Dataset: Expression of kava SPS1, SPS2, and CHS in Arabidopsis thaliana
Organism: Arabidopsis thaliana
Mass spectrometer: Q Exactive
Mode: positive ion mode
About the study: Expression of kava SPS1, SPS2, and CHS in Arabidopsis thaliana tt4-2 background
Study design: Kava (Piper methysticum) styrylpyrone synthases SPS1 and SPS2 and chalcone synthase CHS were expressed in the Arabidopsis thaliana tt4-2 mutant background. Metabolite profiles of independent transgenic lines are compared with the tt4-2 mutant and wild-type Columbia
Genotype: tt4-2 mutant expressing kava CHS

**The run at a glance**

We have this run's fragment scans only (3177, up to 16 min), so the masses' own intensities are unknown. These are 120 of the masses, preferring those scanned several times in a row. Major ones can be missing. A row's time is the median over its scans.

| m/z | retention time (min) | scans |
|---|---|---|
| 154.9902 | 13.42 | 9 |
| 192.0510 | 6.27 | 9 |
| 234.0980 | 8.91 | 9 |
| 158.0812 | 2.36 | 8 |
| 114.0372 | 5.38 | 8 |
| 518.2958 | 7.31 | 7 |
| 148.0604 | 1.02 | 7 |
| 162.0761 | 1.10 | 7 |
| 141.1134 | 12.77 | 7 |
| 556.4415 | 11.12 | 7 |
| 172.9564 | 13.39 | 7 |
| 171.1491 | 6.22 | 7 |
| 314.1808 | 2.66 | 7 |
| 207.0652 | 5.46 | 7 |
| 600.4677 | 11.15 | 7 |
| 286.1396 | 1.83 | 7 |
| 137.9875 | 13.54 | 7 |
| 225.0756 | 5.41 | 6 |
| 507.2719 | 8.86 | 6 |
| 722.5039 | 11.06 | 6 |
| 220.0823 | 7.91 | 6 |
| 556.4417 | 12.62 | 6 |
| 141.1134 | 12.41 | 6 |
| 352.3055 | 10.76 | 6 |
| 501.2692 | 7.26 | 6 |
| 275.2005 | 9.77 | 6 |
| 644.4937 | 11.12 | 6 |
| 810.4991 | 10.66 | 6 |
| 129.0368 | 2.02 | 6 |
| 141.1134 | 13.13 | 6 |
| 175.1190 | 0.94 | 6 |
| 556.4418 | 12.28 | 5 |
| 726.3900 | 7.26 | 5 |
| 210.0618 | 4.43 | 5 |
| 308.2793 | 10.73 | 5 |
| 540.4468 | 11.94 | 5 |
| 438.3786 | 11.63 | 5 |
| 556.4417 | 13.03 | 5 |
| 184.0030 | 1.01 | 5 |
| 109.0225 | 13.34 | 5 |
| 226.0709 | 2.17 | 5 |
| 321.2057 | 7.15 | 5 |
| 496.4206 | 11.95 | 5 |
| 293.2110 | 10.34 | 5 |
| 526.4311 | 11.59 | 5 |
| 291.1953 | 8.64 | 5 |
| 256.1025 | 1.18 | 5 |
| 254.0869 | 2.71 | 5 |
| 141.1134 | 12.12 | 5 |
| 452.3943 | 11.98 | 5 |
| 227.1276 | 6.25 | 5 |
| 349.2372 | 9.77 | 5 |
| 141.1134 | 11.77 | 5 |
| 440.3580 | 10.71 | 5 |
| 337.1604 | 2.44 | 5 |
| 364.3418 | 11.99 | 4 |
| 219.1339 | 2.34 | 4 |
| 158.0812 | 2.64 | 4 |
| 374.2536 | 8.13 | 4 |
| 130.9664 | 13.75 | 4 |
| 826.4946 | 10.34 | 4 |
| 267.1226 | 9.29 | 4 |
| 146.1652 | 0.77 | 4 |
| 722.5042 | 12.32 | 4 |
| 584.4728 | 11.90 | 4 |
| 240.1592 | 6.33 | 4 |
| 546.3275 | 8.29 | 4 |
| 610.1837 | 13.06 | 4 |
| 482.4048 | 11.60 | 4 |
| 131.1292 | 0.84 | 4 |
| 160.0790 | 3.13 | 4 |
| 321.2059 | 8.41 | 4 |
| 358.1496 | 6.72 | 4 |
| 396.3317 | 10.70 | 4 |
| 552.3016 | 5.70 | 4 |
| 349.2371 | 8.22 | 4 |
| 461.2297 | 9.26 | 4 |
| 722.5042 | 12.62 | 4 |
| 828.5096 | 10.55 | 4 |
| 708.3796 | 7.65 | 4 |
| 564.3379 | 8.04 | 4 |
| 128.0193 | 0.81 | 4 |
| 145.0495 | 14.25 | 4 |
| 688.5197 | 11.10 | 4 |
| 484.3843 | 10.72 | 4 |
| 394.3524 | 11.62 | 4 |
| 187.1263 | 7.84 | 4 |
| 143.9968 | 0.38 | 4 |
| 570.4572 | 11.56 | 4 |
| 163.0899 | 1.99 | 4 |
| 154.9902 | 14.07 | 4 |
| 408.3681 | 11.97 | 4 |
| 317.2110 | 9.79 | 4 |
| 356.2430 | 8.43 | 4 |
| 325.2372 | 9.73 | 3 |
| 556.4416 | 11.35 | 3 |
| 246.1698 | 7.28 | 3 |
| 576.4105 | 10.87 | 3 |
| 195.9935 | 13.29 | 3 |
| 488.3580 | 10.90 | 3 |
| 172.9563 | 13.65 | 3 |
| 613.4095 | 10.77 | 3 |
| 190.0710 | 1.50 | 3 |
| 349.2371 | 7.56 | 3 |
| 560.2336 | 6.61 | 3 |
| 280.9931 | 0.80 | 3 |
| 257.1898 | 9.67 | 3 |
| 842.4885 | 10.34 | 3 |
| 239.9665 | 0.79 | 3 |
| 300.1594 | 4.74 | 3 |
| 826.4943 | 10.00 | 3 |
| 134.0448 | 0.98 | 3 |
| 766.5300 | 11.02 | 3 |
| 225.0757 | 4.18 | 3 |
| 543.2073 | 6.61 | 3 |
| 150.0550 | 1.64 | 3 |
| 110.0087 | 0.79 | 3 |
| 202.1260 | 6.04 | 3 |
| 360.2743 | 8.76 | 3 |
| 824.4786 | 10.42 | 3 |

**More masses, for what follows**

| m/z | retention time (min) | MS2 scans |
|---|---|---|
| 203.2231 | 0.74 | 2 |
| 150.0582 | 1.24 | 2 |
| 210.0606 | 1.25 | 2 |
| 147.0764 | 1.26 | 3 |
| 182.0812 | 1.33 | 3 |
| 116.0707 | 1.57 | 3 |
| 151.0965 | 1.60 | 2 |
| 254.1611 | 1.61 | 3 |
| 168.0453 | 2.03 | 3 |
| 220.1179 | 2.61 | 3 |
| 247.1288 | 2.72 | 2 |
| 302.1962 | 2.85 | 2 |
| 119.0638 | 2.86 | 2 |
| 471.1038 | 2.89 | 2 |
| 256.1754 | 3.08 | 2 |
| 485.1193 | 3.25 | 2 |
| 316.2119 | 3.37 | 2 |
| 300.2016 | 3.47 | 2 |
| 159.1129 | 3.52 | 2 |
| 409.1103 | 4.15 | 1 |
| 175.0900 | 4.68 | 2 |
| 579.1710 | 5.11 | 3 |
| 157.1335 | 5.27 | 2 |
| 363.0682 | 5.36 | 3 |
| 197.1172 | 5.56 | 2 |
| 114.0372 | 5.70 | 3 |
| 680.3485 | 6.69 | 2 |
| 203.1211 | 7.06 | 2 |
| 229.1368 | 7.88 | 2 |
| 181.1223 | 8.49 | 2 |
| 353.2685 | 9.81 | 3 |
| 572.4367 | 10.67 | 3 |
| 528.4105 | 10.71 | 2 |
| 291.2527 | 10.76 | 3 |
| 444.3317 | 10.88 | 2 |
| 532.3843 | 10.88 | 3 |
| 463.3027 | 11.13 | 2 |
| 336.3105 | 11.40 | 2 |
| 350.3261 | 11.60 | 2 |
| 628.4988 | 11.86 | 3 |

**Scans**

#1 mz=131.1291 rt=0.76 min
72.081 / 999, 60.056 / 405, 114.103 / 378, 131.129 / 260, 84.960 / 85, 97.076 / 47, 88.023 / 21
[M+H]+ of C5H14N4: Agmatine, N=C(N)NCCCCN. Confidence 0.95. Likely class: Organonitrogen compounds.
Peak assignments:
72.081 C4H10N+ (*CCCCN)
114.103 C5H12N3+
131.129 C5H15N4+ (precursor)
Chance of each structure for C5H14N4 [M+H]+:
Agmatine, N=C(N)NCCCCN (0.95)
not listed (0.05)

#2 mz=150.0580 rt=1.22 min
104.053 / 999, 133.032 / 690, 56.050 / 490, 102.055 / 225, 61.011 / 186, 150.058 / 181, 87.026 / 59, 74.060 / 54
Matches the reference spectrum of Methionine. Formula C5H11NO2S, ion [M+H]+, structure CSCCC(N)C(=O)O. A positional isomer or stereoisomer could give the same spectrum. Class: Organic acids and derivatives / Carboxylic acids and derivatives.
Peak assignments:
56.050 C3H6N+
61.011 C2H5S+
74.060 C3H8NO+
87.026 C4H7S+
102.055 C4H8NO2+
104.053 C4H10NS+
133.032 C5H9O2S+
150.058 C5H12NO2S+ (precursor)

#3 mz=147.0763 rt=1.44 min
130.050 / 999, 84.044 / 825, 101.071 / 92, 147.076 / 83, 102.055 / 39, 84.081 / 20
Level 2: Glutamine | C5H10N2O3 | [M+H]+ | N=C(O)CCC(N)C(=O)O. Class: Organic acids and derivatives / Carboxylic acids and derivatives.
Peak assignments:
84.044 C4H6NO+
101.071 C4H9N2O+
102.055 C4H8NO2+
130.050 C5H8NO3+
147.076 C5H11N2O3+ (precursor)

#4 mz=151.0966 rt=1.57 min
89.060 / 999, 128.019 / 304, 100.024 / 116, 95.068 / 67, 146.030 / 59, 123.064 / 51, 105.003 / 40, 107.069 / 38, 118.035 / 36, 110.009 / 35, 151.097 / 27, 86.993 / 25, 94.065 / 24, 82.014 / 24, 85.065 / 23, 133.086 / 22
[M+H]+ of C6H14O4, probably Triethylene glycol, OCCOCCOCCO. Confidence 0.79. Likely class: Organooxygen compounds.
Peak assignments:
89.060 C4H9O2+ (*CCOCCO)
151.097 C6H15O4+ (precursor)
Chance of each structure for C6H14O4 [M+H]+:
Triethylene glycol, OCCOCCOCCO (0.79)
not listed (0.21)

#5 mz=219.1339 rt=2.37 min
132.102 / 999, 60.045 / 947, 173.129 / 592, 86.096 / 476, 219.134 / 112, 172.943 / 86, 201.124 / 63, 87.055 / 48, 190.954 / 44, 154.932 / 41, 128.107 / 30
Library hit: Serylleucine; C9H18N2O4; [M+H]+; C(O)C(N)C(=O)NC(CC(C)C)C(=O)O. No standard was run, so an isomer is possible. Belongs to Organic acids and derivatives / Carboxylic acids and derivatives.
Peak assignments:
60.045 C2H6NO+
86.096 C5H12N+
87.055 C3H7N2O+
128.107 C7H14NO+
132.102 C6H14NO2+
173.129 C8H17N2O2+
201.124 C9H17N2O3+
219.134 C9H19N2O4+ (precursor)

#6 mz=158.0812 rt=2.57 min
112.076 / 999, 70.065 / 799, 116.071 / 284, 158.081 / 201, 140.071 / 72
[M+H]+ of C7H11NO3, probably N-acetylproline, CC(=O)N1CCCC1C(=O)O. Confidence 0.82. Likely class: Carboxylic acids and derivatives.
Peak assignments:
70.065 C4H8N+ pyrrolinium (proline/pyrrolidine immonium)
112.076 C6H10NO+
116.071 C5H10NO2+
140.071 C7H10NO2+
158.081 C7H12NO3+ (precursor)
Chance of each structure for C7H11NO3 [M+H]+:
N-acetylproline, CC(=O)N1CCCC1C(=O)O (0.82)
not listed (0.18)

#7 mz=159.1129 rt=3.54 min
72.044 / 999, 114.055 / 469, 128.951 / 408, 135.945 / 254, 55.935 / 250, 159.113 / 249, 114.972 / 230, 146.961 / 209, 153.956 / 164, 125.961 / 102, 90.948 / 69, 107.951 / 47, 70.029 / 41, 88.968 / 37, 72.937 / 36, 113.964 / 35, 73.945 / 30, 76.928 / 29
Tentatively N,N-dimethylmorpholine-4-carboxamide, CN(C)C(=O)N1CCOCC1 (C7H14N2O2, [M+H]+).

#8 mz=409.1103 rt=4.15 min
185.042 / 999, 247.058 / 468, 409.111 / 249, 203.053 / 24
[M+Na]+ of C17H22O10; a weak lead is Sinapoylhexoside, COc1cc(C=CC(=O)OC2OC(CO)C(O)C(O)C2O)cc(OC)c1O or something close to it. Confidence 0.64.
Peak assignments:
185.042 C6H10NaO5+
247.058 C11H12NaO5+
409.111 C17H22NaO10+ (precursor)
Chance of each structure for C17H22O10 [M+Na]+:
Sinapoylhexoside, COc1cc(C=CC(=O)OC2OC(CO)C(O)C(O)C2O)cc(OC)c1O (0.13)
Sinapic acid O-glucoside, COc1cc(C=CC(=O)O)cc(OC)c1OC1OC(CO)C(O)C(O)C1O (0.07)
not listed (0.80)

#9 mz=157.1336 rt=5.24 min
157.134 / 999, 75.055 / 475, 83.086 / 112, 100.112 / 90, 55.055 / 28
Tentatively 1-cyclohexyl-3-methylurea, CNC(=O)NC1CCCCC1 (C8H16N2O, [M+H]+). Confidence 0.61.
Peak assignments:
55.055 C4H7+
75.055 C2H7N2O+
83.086 C6H11+
100.112 C6H14N+
157.134 C8H17N2O+ (precursor)
Chance of each structure for C8H16N2O [M+H]+:
1-cyclohexyl-3-methylurea, CNC(=O)NC1CCCCC1 (0.61)
not listed (0.39)

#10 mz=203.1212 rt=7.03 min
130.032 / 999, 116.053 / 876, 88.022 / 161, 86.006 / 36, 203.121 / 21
[M+H]+ of C9H18N2OS, probably N,N-diethylmorpholine-4-carbothioamide, CCN(CC)C(=S)N1CCOCC1. Confidence 0.72. Likely class: Oxazinanes.
Peak assignments:
88.022 C3H6NS+
116.053 C5H10NS+ (*C(=S)N(CC)CC)
130.032 C5H8NOS+ (*C(=S)N1CCOCC1)
203.121 C9H19N2OS+ (precursor)
Chance of each structure for C9H18N2OS [M+H]+:
N,N-diethylmorpholine-4-carbothioamide, CCN(CC)C(=S)N1CCOCC1 (0.72)
not listed (0.28)

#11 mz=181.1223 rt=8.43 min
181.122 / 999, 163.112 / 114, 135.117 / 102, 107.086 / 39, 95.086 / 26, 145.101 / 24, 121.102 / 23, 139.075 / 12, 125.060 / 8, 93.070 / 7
[M+H]+ of Dihydroactinidiolide (C11H16O2); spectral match. CC1(C)CCCC2(C)OC(=O)C=C12 No standard was run, so an isomer is possible. Compound class: Organoheterocyclic compounds / Benzofurans.
Peak assignments:
93.070 C7H9+
95.086 C7H11+
107.086 C8H11+
121.102 C9H13+
125.060 C7H9O2+
135.117 C10H15+
139.075 C8H11O2+
145.101 C11H13+
163.112 C11H15O+
181.122 C11H17O2+ (precursor)

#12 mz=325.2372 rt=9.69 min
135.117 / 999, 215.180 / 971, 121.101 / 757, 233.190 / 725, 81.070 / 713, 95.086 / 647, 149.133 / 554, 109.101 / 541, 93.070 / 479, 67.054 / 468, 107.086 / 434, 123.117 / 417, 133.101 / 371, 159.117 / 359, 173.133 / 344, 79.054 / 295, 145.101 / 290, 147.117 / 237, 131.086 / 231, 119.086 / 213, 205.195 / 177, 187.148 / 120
Likely the lipid MG 16:3 (C19H32O4, [M+H]+). Confidence 0.88.
Peak assignments:
67.054 C5H7+
79.054 C6H7+
81.070 C6H9+
93.070 C7H9+
95.086 C7H11+
107.086 C8H11+
109.101 C8H13+
119.086 C9H11+
121.101 C9H13+
123.117 C9H15+
131.086 C10H11+
133.101 C10H13+
135.117 C10H15+
145.101 C11H13+
147.117 C11H15+
149.133 C11H17+
159.117 C12H15+
173.133 C13H17+
205.195 C15H25+
215.180 C16H23+
233.190 C16H25O+

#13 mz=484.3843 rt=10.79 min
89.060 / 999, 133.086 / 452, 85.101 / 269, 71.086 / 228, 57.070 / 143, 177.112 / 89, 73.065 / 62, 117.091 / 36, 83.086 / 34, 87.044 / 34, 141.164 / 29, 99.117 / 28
[M+NH4]+ of C24H50O8; a weak lead is CCCCCCCCCCOCCOCCOCCOCCOCCOCCOCCO or something close to it. Confidence 0.67. Likely class: Organooxygen compounds.
Peak assignments:
57.070 C4H9+
71.086 C5H11+
73.065 C4H9O+
85.101 C6H13+
89.060 C4H9O2+
133.086 C6H13O3+
177.112 C8H17O4+

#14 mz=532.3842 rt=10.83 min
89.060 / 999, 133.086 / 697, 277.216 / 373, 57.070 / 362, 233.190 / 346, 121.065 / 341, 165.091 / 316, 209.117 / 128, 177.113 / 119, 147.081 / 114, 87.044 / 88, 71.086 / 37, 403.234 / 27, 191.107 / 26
[M+NH4]+ of C28H50O8, probably CC(C)(C)CC(C)(C)c1ccc(OCCOCCOCCOCCOCCOCCOCCO)cc1. Confidence 0.78. Likely class: Benzene and substituted derivatives.
Peak assignments:
57.070 C4H9+ (*C(C)(C)C)
87.044 C4H7O2+
121.065 C8H9O+
147.081 C10H11O+
165.091 C10H13O2+
209.117 C12H17O3+
233.190 C16H25O+ (*CCOc1ccc(C(C)(C)CC(C)(C)C)cc1)
277.216 C18H29O2+ (*CCOCCOc1ccc(C(C)(C)CC(C)(C)C)cc1)
Chance of each structure for C28H50O8 [M+NH4]+:
CC(C)(C)CC(C)(C)c1ccc(OCCOCCOCCOCCOCCOCCOCCO)cc1 (0.78)
not listed (0.22)

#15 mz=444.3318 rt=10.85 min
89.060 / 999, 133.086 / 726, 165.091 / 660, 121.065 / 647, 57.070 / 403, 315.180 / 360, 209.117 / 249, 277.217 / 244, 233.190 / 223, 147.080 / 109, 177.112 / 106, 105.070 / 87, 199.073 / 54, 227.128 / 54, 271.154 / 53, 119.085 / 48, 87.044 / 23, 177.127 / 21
[M+NH4]+ of C24H42O6, probably CC(C)(C)CC(C)(C)c1ccc(OCCOCCOCCOCCOCCO)cc1. Confidence 0.76. Likely class: Benzene and substituted derivatives.
Peak assignments:
57.070 C4H9+ (*C(C)(C)C)
105.070 C8H9+
119.085 C9H11+
121.065 C8H9O+
147.080 C10H11O+
165.091 C10H13O2+
209.117 C12H17O3+
227.128 C12H19O4+
233.190 C16H25O+ (*CCOc1ccc(C(C)(C)CC(C)(C)C)cc1)
271.154 C14H23O5+
315.180 C16H27O6+ (*c1ccc(OCCOCCOCCOCCOCCO)cc1)
Chance of each structure for C24H42O6 [M+NH4]+:
CC(C)(C)CC(C)(C)c1ccc(OCCOCCOCCOCCOCCO)cc1 (0.76)
not listed (0.24)

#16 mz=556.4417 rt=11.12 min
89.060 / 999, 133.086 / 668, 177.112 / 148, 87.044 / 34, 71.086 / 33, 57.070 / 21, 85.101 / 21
[M+NH4]+ of C28H58O9; a weak lead is Octaethylene glycol monododecyl ether, CCCCCCCCCCCCOCCOCCOCCOCCOCCOCCOCCOCCO or something close to it. Confidence 0.56. Likely class: Organooxygen compounds.
Peak assignments:
89.060 C4H9O2+
133.086 C6H13O3+
177.112 C8H17O4+

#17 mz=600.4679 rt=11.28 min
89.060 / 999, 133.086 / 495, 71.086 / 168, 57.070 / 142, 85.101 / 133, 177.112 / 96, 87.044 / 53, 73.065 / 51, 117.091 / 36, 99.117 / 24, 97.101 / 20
Neutral formula C30H62O10 ([M+NH4]+); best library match Polidocanol, SMILES C(CC)CCCCCCCCCOCCOCCOCCOCCOCCOCCOCCOCCOCCO. The spectrum does not place double bonds or branches. (Organic oxygen compounds > Organooxygen compounds).
Peak assignments:
57.070 C4H9+
71.086 C5H11+
73.065 C4H9O+
85.101 C6H13+
87.044 C4H7O2+
89.060 C4H9O2+
97.101 C7H13+
99.117 C7H15+
117.091 C6H13O2+
133.086 C6H13O3+
177.112 C8H17O4+

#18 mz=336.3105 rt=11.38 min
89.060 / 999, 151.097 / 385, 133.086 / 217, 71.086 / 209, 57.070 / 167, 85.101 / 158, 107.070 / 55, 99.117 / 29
Likely Triethylene Glycol Monododecyl Ether, CCCCCCCCCCCCOCCOCCOCCO or a close isomer (C18H38O4, [M+NH4]+). Confidence 0.79. Likely class: Organooxygen compounds.
Peak assignments:
57.070 C4H9+
71.086 C5H11+
85.101 C6H13+
107.070 C4H11O3+
151.097 C6H15O4+

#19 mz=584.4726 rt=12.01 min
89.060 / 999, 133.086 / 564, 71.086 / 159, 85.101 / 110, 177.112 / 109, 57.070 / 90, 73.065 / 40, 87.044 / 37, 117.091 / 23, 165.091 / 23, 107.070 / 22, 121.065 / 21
[M+NH4]+ of C30H62O9; a weak lead is CCCCCCCCCCCCCCOCCOCCOCCOCCOCCOCCOCCOCCO or something close to it. Confidence 0.61. Likely class: Organooxygen compounds.
Peak assignments:
57.070 C4H9+
71.086 C5H11+
73.065 C4H9O+
85.101 C6H13+
89.060 C4H9O2+
133.086 C6H13O3+
177.112 C8H17O4+

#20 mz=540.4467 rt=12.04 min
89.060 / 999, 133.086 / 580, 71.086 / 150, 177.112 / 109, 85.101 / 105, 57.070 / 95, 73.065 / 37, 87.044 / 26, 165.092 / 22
[M+NH4]+ of C28H58O8; a weak lead is CCCCCCCCCCCCCCOCCOCCOCCOCCOCCOCCOCCO or something close to it. Confidence 0.61. Likely class: Organooxygen compounds.
Peak assignments:
57.070 C4H9+
71.086 C5H11+
85.101 C6H13+

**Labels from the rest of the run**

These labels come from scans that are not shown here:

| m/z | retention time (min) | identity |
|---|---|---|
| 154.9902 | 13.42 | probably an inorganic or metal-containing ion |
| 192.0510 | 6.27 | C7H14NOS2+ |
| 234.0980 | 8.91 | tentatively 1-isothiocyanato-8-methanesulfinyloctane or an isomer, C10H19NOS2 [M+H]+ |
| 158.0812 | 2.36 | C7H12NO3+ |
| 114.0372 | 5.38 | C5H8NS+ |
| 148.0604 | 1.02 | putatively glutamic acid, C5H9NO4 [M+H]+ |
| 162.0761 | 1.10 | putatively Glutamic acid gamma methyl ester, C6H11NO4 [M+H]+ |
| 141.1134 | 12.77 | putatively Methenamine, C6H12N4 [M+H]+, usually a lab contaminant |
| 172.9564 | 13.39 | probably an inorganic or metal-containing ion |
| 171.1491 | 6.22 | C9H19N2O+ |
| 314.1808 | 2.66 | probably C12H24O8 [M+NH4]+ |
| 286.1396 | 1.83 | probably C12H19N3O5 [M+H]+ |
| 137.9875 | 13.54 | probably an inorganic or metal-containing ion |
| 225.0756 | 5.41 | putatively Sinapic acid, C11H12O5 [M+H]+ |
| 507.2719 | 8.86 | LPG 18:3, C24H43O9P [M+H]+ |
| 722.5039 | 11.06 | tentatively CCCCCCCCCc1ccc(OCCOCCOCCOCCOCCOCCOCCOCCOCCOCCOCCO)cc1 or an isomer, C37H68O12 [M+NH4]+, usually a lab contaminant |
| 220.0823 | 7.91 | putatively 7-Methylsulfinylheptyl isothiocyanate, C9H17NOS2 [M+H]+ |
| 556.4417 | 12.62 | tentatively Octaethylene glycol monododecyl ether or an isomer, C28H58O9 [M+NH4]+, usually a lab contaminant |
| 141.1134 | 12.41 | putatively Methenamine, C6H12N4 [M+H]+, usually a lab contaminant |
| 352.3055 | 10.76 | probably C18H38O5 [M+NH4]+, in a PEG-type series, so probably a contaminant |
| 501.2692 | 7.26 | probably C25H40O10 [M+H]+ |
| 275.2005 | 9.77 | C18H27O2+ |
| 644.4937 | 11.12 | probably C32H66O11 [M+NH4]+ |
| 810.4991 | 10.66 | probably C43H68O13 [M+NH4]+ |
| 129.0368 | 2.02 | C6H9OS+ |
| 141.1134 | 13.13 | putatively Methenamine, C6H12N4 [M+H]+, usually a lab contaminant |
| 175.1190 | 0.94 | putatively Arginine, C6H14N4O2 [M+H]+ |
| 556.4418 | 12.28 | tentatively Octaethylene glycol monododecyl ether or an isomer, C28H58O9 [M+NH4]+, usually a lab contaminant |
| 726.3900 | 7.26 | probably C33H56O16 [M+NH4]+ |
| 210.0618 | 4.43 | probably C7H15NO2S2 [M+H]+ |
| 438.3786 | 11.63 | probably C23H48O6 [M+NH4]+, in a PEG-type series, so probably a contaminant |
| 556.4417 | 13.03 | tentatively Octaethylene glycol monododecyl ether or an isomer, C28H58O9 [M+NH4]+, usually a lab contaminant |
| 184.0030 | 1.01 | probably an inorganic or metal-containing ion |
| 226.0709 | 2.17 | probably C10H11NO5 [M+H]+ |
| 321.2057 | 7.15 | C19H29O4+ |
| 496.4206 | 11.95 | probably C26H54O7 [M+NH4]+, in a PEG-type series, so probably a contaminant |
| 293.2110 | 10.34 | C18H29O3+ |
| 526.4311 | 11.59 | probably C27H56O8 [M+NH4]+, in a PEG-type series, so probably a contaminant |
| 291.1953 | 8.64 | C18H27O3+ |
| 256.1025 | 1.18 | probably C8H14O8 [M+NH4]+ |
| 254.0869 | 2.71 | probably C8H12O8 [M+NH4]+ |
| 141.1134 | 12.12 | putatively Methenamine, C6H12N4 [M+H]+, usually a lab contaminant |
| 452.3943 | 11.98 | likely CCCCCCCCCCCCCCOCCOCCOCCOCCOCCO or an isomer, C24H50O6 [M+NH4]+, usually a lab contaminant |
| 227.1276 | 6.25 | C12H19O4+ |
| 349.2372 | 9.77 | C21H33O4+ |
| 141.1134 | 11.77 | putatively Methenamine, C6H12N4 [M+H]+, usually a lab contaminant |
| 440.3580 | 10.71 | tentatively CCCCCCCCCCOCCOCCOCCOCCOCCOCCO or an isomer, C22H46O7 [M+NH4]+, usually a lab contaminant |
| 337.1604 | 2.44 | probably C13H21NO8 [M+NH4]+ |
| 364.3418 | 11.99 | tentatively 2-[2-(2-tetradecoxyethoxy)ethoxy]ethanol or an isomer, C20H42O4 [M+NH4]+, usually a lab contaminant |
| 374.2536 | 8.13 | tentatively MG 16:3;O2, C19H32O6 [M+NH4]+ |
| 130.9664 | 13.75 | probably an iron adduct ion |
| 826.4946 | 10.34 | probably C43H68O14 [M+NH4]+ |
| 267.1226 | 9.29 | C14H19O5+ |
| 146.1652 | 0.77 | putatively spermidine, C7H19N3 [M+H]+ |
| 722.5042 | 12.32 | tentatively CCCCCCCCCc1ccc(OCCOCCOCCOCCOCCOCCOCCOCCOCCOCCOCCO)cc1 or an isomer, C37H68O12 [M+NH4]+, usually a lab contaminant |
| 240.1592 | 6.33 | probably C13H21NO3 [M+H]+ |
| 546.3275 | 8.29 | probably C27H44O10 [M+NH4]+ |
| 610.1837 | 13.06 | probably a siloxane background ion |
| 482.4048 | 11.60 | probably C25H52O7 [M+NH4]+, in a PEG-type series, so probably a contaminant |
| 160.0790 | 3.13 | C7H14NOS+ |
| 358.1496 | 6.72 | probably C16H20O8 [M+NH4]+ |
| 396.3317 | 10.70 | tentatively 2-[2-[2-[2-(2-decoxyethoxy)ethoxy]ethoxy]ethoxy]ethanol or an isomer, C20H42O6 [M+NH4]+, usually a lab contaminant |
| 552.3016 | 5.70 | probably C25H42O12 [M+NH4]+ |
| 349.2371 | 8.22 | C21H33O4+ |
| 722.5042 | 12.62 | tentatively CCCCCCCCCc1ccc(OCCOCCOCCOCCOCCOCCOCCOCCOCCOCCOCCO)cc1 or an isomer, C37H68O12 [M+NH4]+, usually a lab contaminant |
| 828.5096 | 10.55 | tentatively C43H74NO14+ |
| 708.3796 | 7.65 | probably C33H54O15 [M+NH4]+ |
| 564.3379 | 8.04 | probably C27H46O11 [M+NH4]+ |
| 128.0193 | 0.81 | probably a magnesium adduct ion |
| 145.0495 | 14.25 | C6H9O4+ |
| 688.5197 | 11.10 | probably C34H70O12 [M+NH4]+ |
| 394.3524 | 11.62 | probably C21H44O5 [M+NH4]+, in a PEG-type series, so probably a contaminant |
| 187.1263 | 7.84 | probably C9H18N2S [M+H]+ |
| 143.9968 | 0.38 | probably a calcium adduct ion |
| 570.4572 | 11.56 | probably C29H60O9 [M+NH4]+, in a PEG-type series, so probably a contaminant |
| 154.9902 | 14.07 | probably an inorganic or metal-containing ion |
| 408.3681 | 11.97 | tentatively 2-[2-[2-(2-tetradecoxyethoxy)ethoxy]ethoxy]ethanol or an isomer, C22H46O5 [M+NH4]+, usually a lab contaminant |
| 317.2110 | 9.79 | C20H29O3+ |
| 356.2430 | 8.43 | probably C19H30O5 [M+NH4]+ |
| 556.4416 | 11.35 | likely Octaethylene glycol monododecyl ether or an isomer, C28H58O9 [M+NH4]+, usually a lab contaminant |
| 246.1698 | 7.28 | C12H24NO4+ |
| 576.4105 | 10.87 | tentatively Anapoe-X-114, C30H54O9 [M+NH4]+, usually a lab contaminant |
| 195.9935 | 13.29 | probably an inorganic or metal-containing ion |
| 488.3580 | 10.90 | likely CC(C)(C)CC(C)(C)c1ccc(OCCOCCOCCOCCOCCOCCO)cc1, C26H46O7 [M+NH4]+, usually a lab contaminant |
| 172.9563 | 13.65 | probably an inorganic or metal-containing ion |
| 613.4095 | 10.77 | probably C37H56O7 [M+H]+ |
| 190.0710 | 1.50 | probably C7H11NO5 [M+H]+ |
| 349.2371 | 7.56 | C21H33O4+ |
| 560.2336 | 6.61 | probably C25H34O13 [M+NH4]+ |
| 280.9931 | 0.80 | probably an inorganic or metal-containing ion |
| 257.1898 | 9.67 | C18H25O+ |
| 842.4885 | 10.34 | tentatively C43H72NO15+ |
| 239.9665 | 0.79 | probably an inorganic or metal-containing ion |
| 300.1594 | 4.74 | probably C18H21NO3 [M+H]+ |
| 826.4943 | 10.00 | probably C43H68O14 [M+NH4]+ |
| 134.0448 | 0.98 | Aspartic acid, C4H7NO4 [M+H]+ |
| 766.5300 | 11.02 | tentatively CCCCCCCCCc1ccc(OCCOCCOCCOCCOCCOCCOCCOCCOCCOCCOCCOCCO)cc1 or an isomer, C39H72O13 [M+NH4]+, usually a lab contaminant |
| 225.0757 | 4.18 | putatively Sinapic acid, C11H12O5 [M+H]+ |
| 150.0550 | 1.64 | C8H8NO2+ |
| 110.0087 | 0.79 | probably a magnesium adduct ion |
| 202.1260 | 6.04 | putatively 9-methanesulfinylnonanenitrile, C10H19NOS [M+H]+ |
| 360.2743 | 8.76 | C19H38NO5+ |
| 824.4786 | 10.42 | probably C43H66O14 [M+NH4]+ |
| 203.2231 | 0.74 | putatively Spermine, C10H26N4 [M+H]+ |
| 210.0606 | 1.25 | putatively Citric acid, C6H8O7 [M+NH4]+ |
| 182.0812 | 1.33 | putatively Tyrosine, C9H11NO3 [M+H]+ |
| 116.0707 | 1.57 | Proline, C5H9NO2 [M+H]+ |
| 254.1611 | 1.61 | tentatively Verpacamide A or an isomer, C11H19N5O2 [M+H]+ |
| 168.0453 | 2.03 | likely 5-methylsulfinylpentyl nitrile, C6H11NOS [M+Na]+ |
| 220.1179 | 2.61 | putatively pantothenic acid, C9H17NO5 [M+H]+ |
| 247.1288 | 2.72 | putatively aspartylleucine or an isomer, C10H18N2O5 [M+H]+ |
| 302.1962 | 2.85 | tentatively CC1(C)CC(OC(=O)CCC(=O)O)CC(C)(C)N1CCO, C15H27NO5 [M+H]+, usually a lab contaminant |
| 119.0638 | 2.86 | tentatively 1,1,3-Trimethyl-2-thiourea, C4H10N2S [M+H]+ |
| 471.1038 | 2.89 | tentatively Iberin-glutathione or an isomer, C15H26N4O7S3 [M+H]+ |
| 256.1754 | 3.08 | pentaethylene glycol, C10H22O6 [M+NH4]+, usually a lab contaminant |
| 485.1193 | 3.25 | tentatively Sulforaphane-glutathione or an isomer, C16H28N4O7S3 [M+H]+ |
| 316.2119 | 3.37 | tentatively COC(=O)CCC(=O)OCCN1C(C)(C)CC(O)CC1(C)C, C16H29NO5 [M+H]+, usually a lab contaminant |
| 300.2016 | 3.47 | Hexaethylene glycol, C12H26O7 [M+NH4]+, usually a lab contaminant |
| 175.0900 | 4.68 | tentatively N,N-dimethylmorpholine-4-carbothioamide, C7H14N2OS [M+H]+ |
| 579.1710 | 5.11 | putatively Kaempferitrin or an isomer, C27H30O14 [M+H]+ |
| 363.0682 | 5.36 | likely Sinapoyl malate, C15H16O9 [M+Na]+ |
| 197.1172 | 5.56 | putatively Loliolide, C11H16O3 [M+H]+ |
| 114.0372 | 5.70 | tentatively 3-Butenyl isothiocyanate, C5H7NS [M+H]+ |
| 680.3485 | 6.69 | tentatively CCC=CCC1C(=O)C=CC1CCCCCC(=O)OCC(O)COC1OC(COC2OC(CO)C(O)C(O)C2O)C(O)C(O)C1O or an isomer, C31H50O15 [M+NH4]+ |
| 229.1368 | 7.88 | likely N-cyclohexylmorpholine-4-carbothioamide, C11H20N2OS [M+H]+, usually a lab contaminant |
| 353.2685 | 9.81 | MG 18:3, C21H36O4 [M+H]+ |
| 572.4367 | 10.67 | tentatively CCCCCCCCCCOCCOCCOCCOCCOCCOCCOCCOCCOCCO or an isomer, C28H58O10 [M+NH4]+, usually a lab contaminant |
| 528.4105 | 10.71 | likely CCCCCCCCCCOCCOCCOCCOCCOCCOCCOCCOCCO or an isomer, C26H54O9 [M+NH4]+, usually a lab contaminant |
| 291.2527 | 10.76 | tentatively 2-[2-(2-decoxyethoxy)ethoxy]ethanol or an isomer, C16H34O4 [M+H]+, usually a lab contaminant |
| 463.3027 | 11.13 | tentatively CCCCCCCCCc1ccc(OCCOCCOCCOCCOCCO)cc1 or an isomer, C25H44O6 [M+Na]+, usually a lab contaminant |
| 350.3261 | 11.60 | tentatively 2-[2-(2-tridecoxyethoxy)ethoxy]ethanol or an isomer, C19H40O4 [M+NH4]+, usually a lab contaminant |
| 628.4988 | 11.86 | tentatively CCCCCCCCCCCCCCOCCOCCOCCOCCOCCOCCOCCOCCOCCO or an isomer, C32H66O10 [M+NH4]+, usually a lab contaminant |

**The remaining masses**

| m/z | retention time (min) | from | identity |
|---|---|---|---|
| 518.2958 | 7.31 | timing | probably [M+NH4]+ of the molecule that gives 501.2692 (C25H40O10) |
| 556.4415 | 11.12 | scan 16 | tentatively Octaethylene glycol monododecyl ether or an isomer, C28H58O9 [M+NH4]+, usually a lab contaminant |
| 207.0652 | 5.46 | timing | probably [M+H-H2O]+ of the molecule that gives 225.0756 (putatively Sinapic acid) |
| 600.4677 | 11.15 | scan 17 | putatively Polidocanol or an isomer, C30H62O10 [M+NH4]+, usually a lab contaminant |
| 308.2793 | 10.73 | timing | probably [M+NH4]+ of the molecule that gives 291.2527 (tentatively 2-[2-(2-decoxyethoxy)ethoxy]ethanol or an isomer), usually a lab contaminant |
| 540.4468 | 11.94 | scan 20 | tentatively CCCCCCCCCCCCCCOCCOCCOCCOCCOCCOCCOCCO or an isomer, C28H58O8 [M+NH4]+, usually a lab contaminant |
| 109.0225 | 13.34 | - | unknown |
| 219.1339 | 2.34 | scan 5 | putatively Serylleucine or an isomer, C9H18N2O4 [M+H]+ |
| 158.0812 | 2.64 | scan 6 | likely N-acetylproline, C7H11NO3 [M+H]+ |
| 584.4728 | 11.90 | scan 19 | tentatively CCCCCCCCCCCCCCOCCOCCOCCOCCOCCOCCOCCOCCO or an isomer, C30H62O9 [M+NH4]+, usually a lab contaminant |
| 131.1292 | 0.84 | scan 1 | Agmatine, C5H14N4 [M+H]+ |
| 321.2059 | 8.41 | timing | probably [M+H-H2O]+ of the molecule that gives 356.2430 (C19H30O5) |
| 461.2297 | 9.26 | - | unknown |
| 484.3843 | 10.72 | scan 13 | tentatively CCCCCCCCCCOCCOCCOCCOCCOCCOCCOCCO or an isomer, C24H50O8 [M+NH4]+, usually a lab contaminant |
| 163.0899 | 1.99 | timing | probably [M+NH4]+ of the molecule that gives 168.0453 (likely 5-methylsulfinylpentyl nitrile) |
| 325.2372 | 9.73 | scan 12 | likely MG 16:3, C19H32O4 [M+H]+ |
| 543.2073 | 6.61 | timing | probably [M+H]+ of the molecule that gives 560.2336 (C25H34O13) |
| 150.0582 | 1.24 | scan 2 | putatively Methionine, C5H11NO2S [M+H]+ |
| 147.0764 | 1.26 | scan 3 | putatively Glutamine, C5H10N2O3 [M+H]+ |
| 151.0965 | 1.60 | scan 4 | likely Triethylene glycol, C6H14O4 [M+H]+, usually a lab contaminant |
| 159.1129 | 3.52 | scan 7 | tentatively N,N-dimethylmorpholine-4-carboxamide, C7H14N2O2 [M+H]+ |
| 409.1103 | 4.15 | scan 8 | tentatively Sinapoylhexoside or an isomer, C17H22O10 [M+Na]+ |
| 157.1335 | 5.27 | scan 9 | tentatively 1-cyclohexyl-3-methylurea, C8H16N2O [M+H]+, usually a lab contaminant |
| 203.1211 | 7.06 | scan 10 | likely N,N-diethylmorpholine-4-carbothioamide, C9H18N2OS [M+H]+, usually a lab contaminant |
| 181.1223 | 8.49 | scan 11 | putatively Dihydroactinidiolide, C11H16O2 [M+H]+ |
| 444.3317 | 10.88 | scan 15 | likely CC(C)(C)CC(C)(C)c1ccc(OCCOCCOCCOCCOCCO)cc1, C24H42O6 [M+NH4]+, usually a lab contaminant |
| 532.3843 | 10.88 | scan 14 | likely CC(C)(C)CC(C)(C)c1ccc(OCCOCCOCCOCCOCCOCCOCCO)cc1, C28H50O8 [M+NH4]+, usually a lab contaminant |
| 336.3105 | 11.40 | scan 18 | likely Triethylene Glycol Monododecyl Ether or an isomer, C18H38O4 [M+NH4]+, usually a lab contaminant |

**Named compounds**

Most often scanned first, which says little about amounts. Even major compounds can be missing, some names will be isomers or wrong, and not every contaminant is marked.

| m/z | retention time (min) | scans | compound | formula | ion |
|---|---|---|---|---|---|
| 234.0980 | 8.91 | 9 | tentatively 1-isothiocyanato-8-methanesulfinyloctane or an isomer | C10H19NOS2 | [M+H]+ |
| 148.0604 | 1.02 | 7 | putatively glutamic acid | C5H9NO4 | [M+H]+ |
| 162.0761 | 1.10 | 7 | putatively Glutamic acid gamma methyl ester | C6H11NO4 | [M+H]+ |
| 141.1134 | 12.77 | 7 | putatively Methenamine, usually a lab contaminant | C6H12N4 | [M+H]+ |
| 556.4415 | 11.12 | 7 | tentatively Octaethylene glycol monododecyl ether or an isomer, usually a lab contaminant | C28H58O9 | [M+NH4]+ |
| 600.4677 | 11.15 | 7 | putatively Polidocanol or an isomer, usually a lab contaminant | C30H62O10 | [M+NH4]+ |
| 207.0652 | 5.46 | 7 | putatively Sinapic acid | C11H12O5 | probably [M+H-H2O]+ |
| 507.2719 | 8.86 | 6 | LPG 18:3 | C24H43O9P | [M+H]+ |
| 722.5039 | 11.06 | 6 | tentatively CCCCCCCCCc1ccc(OCCOCCOCCOCCOCCOCCOCCOCCOCCOCCOCCO)cc1 or an isomer, usually a lab contaminant | C37H68O12 | [M+NH4]+ |
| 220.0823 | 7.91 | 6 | putatively 7-Methylsulfinylheptyl isothiocyanate | C9H17NOS2 | [M+H]+ |
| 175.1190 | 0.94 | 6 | putatively Arginine | C6H14N4O2 | [M+H]+ |
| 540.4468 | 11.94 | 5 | tentatively CCCCCCCCCCCCCCOCCOCCOCCOCCOCCOCCOCCO or an isomer, usually a lab contaminant | C28H58O8 | [M+NH4]+ |
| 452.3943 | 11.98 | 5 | likely CCCCCCCCCCCCCCOCCOCCOCCOCCOCCO or an isomer, usually a lab contaminant | C24H50O6 | [M+NH4]+ |
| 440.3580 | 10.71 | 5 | tentatively CCCCCCCCCCOCCOCCOCCOCCOCCOCCO or an isomer, usually a lab contaminant | C22H46O7 | [M+NH4]+ |
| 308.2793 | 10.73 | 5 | tentatively 2-[2-(2-decoxyethoxy)ethoxy]ethanol or an isomer, usually a lab contaminant | C16H34O4 | probably [M+NH4]+ |
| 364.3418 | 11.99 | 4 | tentatively 2-[2-(2-tetradecoxyethoxy)ethoxy]ethanol or an isomer, usually a lab contaminant | C20H42O4 | [M+NH4]+ |
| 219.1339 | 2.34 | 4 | putatively Serylleucine or an isomer | C9H18N2O4 | [M+H]+ |
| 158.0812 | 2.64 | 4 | likely N-acetylproline | C7H11NO3 | [M+H]+ |
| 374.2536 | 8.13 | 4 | tentatively MG 16:3;O2 | C19H32O6 | [M+NH4]+ |
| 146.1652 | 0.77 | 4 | putatively spermidine | C7H19N3 | [M+H]+ |
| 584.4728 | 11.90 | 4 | tentatively CCCCCCCCCCCCCCOCCOCCOCCOCCOCCOCCOCCOCCO or an isomer, usually a lab contaminant | C30H62O9 | [M+NH4]+ |
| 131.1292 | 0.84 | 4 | Agmatine | C5H14N4 | [M+H]+ |
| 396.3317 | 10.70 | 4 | tentatively 2-[2-[2-[2-(2-decoxyethoxy)ethoxy]ethoxy]ethoxy]ethanol or an isomer, usually a lab contaminant | C20H42O6 | [M+NH4]+ |
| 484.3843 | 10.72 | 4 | tentatively CCCCCCCCCCOCCOCCOCCOCCOCCOCCOCCO or an isomer, usually a lab contaminant | C24H50O8 | [M+NH4]+ |
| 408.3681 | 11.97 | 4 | tentatively 2-[2-[2-(2-tetradecoxyethoxy)ethoxy]ethoxy]ethanol or an isomer, usually a lab contaminant | C22H46O5 | [M+NH4]+ |
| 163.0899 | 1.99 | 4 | likely 5-methylsulfinylpentyl nitrile | C6H11NOS | probably [M+NH4]+ |
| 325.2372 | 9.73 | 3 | likely MG 16:3 | C19H32O4 | [M+H]+ |
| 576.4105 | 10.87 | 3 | tentatively Anapoe-X-114, usually a lab contaminant | C30H54O9 | [M+NH4]+ |
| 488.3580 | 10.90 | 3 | likely CC(C)(C)CC(C)(C)c1ccc(OCCOCCOCCOCCOCCOCCO)cc1, usually a lab contaminant | C26H46O7 | [M+NH4]+ |
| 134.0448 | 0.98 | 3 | Aspartic acid | C4H7NO4 | [M+H]+ |
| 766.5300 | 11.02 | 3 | tentatively CCCCCCCCCc1ccc(OCCOCCOCCOCCOCCOCCOCCOCCOCCOCCOCCOCCO)cc1 or an isomer, usually a lab contaminant | C39H72O13 | [M+NH4]+ |
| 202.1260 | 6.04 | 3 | putatively 9-methanesulfinylnonanenitrile | C10H19NOS | [M+H]+ |
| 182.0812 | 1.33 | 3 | putatively Tyrosine | C9H11NO3 | [M+H]+ |
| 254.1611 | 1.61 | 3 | tentatively Verpacamide A or an isomer | C11H19N5O2 | [M+H]+ |
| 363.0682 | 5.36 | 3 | likely Sinapoyl malate | C15H16O9 | [M+Na]+ |
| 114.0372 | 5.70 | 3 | tentatively 3-Butenyl isothiocyanate | C5H7NS | [M+H]+ |
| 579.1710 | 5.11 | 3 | putatively Kaempferitrin or an isomer | C27H30O14 | [M+H]+ |
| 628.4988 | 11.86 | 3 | tentatively CCCCCCCCCCCCCCOCCOCCOCCOCCOCCOCCOCCOCCOCCO or an isomer, usually a lab contaminant | C32H66O10 | [M+NH4]+ |
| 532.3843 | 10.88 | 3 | likely CC(C)(C)CC(C)(C)c1ccc(OCCOCCOCCOCCOCCOCCOCCO)cc1, usually a lab contaminant | C28H50O8 | [M+NH4]+ |
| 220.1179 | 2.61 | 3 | putatively pantothenic acid | C9H17NO5 | [M+H]+ |
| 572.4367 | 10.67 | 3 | tentatively CCCCCCCCCCOCCOCCOCCOCCOCCOCCOCCOCCOCCO or an isomer, usually a lab contaminant | C28H58O10 | [M+NH4]+ |
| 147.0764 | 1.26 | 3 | putatively Glutamine | C5H10N2O3 | [M+H]+ |
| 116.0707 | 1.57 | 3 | Proline | C5H9NO2 | [M+H]+ |
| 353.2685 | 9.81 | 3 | MG 18:3 | C21H36O4 | [M+H]+ |
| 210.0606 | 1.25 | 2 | putatively Citric acid | C6H8O7 | [M+NH4]+ |
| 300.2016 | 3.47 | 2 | Hexaethylene glycol, usually a lab contaminant | C12H26O7 | [M+NH4]+ |
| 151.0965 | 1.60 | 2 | likely Triethylene glycol, usually a lab contaminant | C6H14O4 | [M+H]+ |
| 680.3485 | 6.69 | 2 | tentatively CCC=CCC1C(=O)C=CC1CCCCCC(=O)OCC(O)COC1OC(COC2OC(CO)C(O)C(O)C2O)C(O)C(O)C1O or an isomer | C31H50O15 | [M+NH4]+ |
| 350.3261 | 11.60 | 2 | tentatively 2-[2-(2-tridecoxyethoxy)ethoxy]ethanol or an isomer, usually a lab contaminant | C19H40O4 | [M+NH4]+ |
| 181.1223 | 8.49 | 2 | putatively Dihydroactinidiolide | C11H16O2 | [M+H]+ |
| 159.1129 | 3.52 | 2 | tentatively N,N-dimethylmorpholine-4-carboxamide | C7H14N2O2 | [M+H]+ |
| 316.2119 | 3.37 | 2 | tentatively COC(=O)CCC(=O)OCCN1C(C)(C)CC(O)CC1(C)C, usually a lab contaminant | C16H29NO5 | [M+H]+ |
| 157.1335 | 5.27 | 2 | tentatively 1-cyclohexyl-3-methylurea, usually a lab contaminant | C8H16N2O | [M+H]+ |
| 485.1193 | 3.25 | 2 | tentatively Sulforaphane-glutathione or an isomer | C16H28N4O7S3 | [M+H]+ |
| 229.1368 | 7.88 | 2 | likely N-cyclohexylmorpholine-4-carbothioamide, usually a lab contaminant | C11H20N2OS | [M+H]+ |
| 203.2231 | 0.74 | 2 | putatively Spermine | C10H26N4 | [M+H]+ |
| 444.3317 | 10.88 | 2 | likely CC(C)(C)CC(C)(C)c1ccc(OCCOCCOCCOCCOCCO)cc1, usually a lab contaminant | C24H42O6 | [M+NH4]+ |
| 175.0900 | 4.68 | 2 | tentatively N,N-dimethylmorpholine-4-carbothioamide | C7H14N2OS | [M+H]+ |
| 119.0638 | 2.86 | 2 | tentatively 1,1,3-Trimethyl-2-thiourea | C4H10N2S | [M+H]+ |
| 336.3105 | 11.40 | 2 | likely Triethylene Glycol Monododecyl Ether or an isomer, usually a lab contaminant | C18H38O4 | [M+NH4]+ |
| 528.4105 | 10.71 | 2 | likely CCCCCCCCCCOCCOCCOCCOCCOCCOCCOCCOCCO or an isomer, usually a lab contaminant | C26H54O9 | [M+NH4]+ |
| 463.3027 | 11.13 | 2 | tentatively CCCCCCCCCc1ccc(OCCOCCOCCOCCOCCO)cc1 or an isomer, usually a lab contaminant | C25H44O6 | [M+Na]+ |
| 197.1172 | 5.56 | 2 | putatively Loliolide | C11H16O3 | [M+H]+ |
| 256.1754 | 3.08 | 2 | pentaethylene glycol, usually a lab contaminant | C10H22O6 | [M+NH4]+ |
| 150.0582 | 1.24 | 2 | putatively Methionine | C5H11NO2S | [M+H]+ |
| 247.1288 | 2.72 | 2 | putatively aspartylleucine or an isomer | C10H18N2O5 | [M+H]+ |
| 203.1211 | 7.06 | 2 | likely N,N-diethylmorpholine-4-carbothioamide, usually a lab contaminant | C9H18N2OS | [M+H]+ |
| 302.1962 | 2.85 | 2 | tentatively CC1(C)CC(OC(=O)CCC(=O)O)CC(C)(C)N1CCO, usually a lab contaminant | C15H27NO5 | [M+H]+ |
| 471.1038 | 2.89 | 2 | tentatively Iberin-glutathione or an isomer | C15H26N4O7S3 | [M+H]+ |
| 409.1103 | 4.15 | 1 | tentatively Sinapoylhexoside or an isomer | C17H22O10 | [M+Na]+ |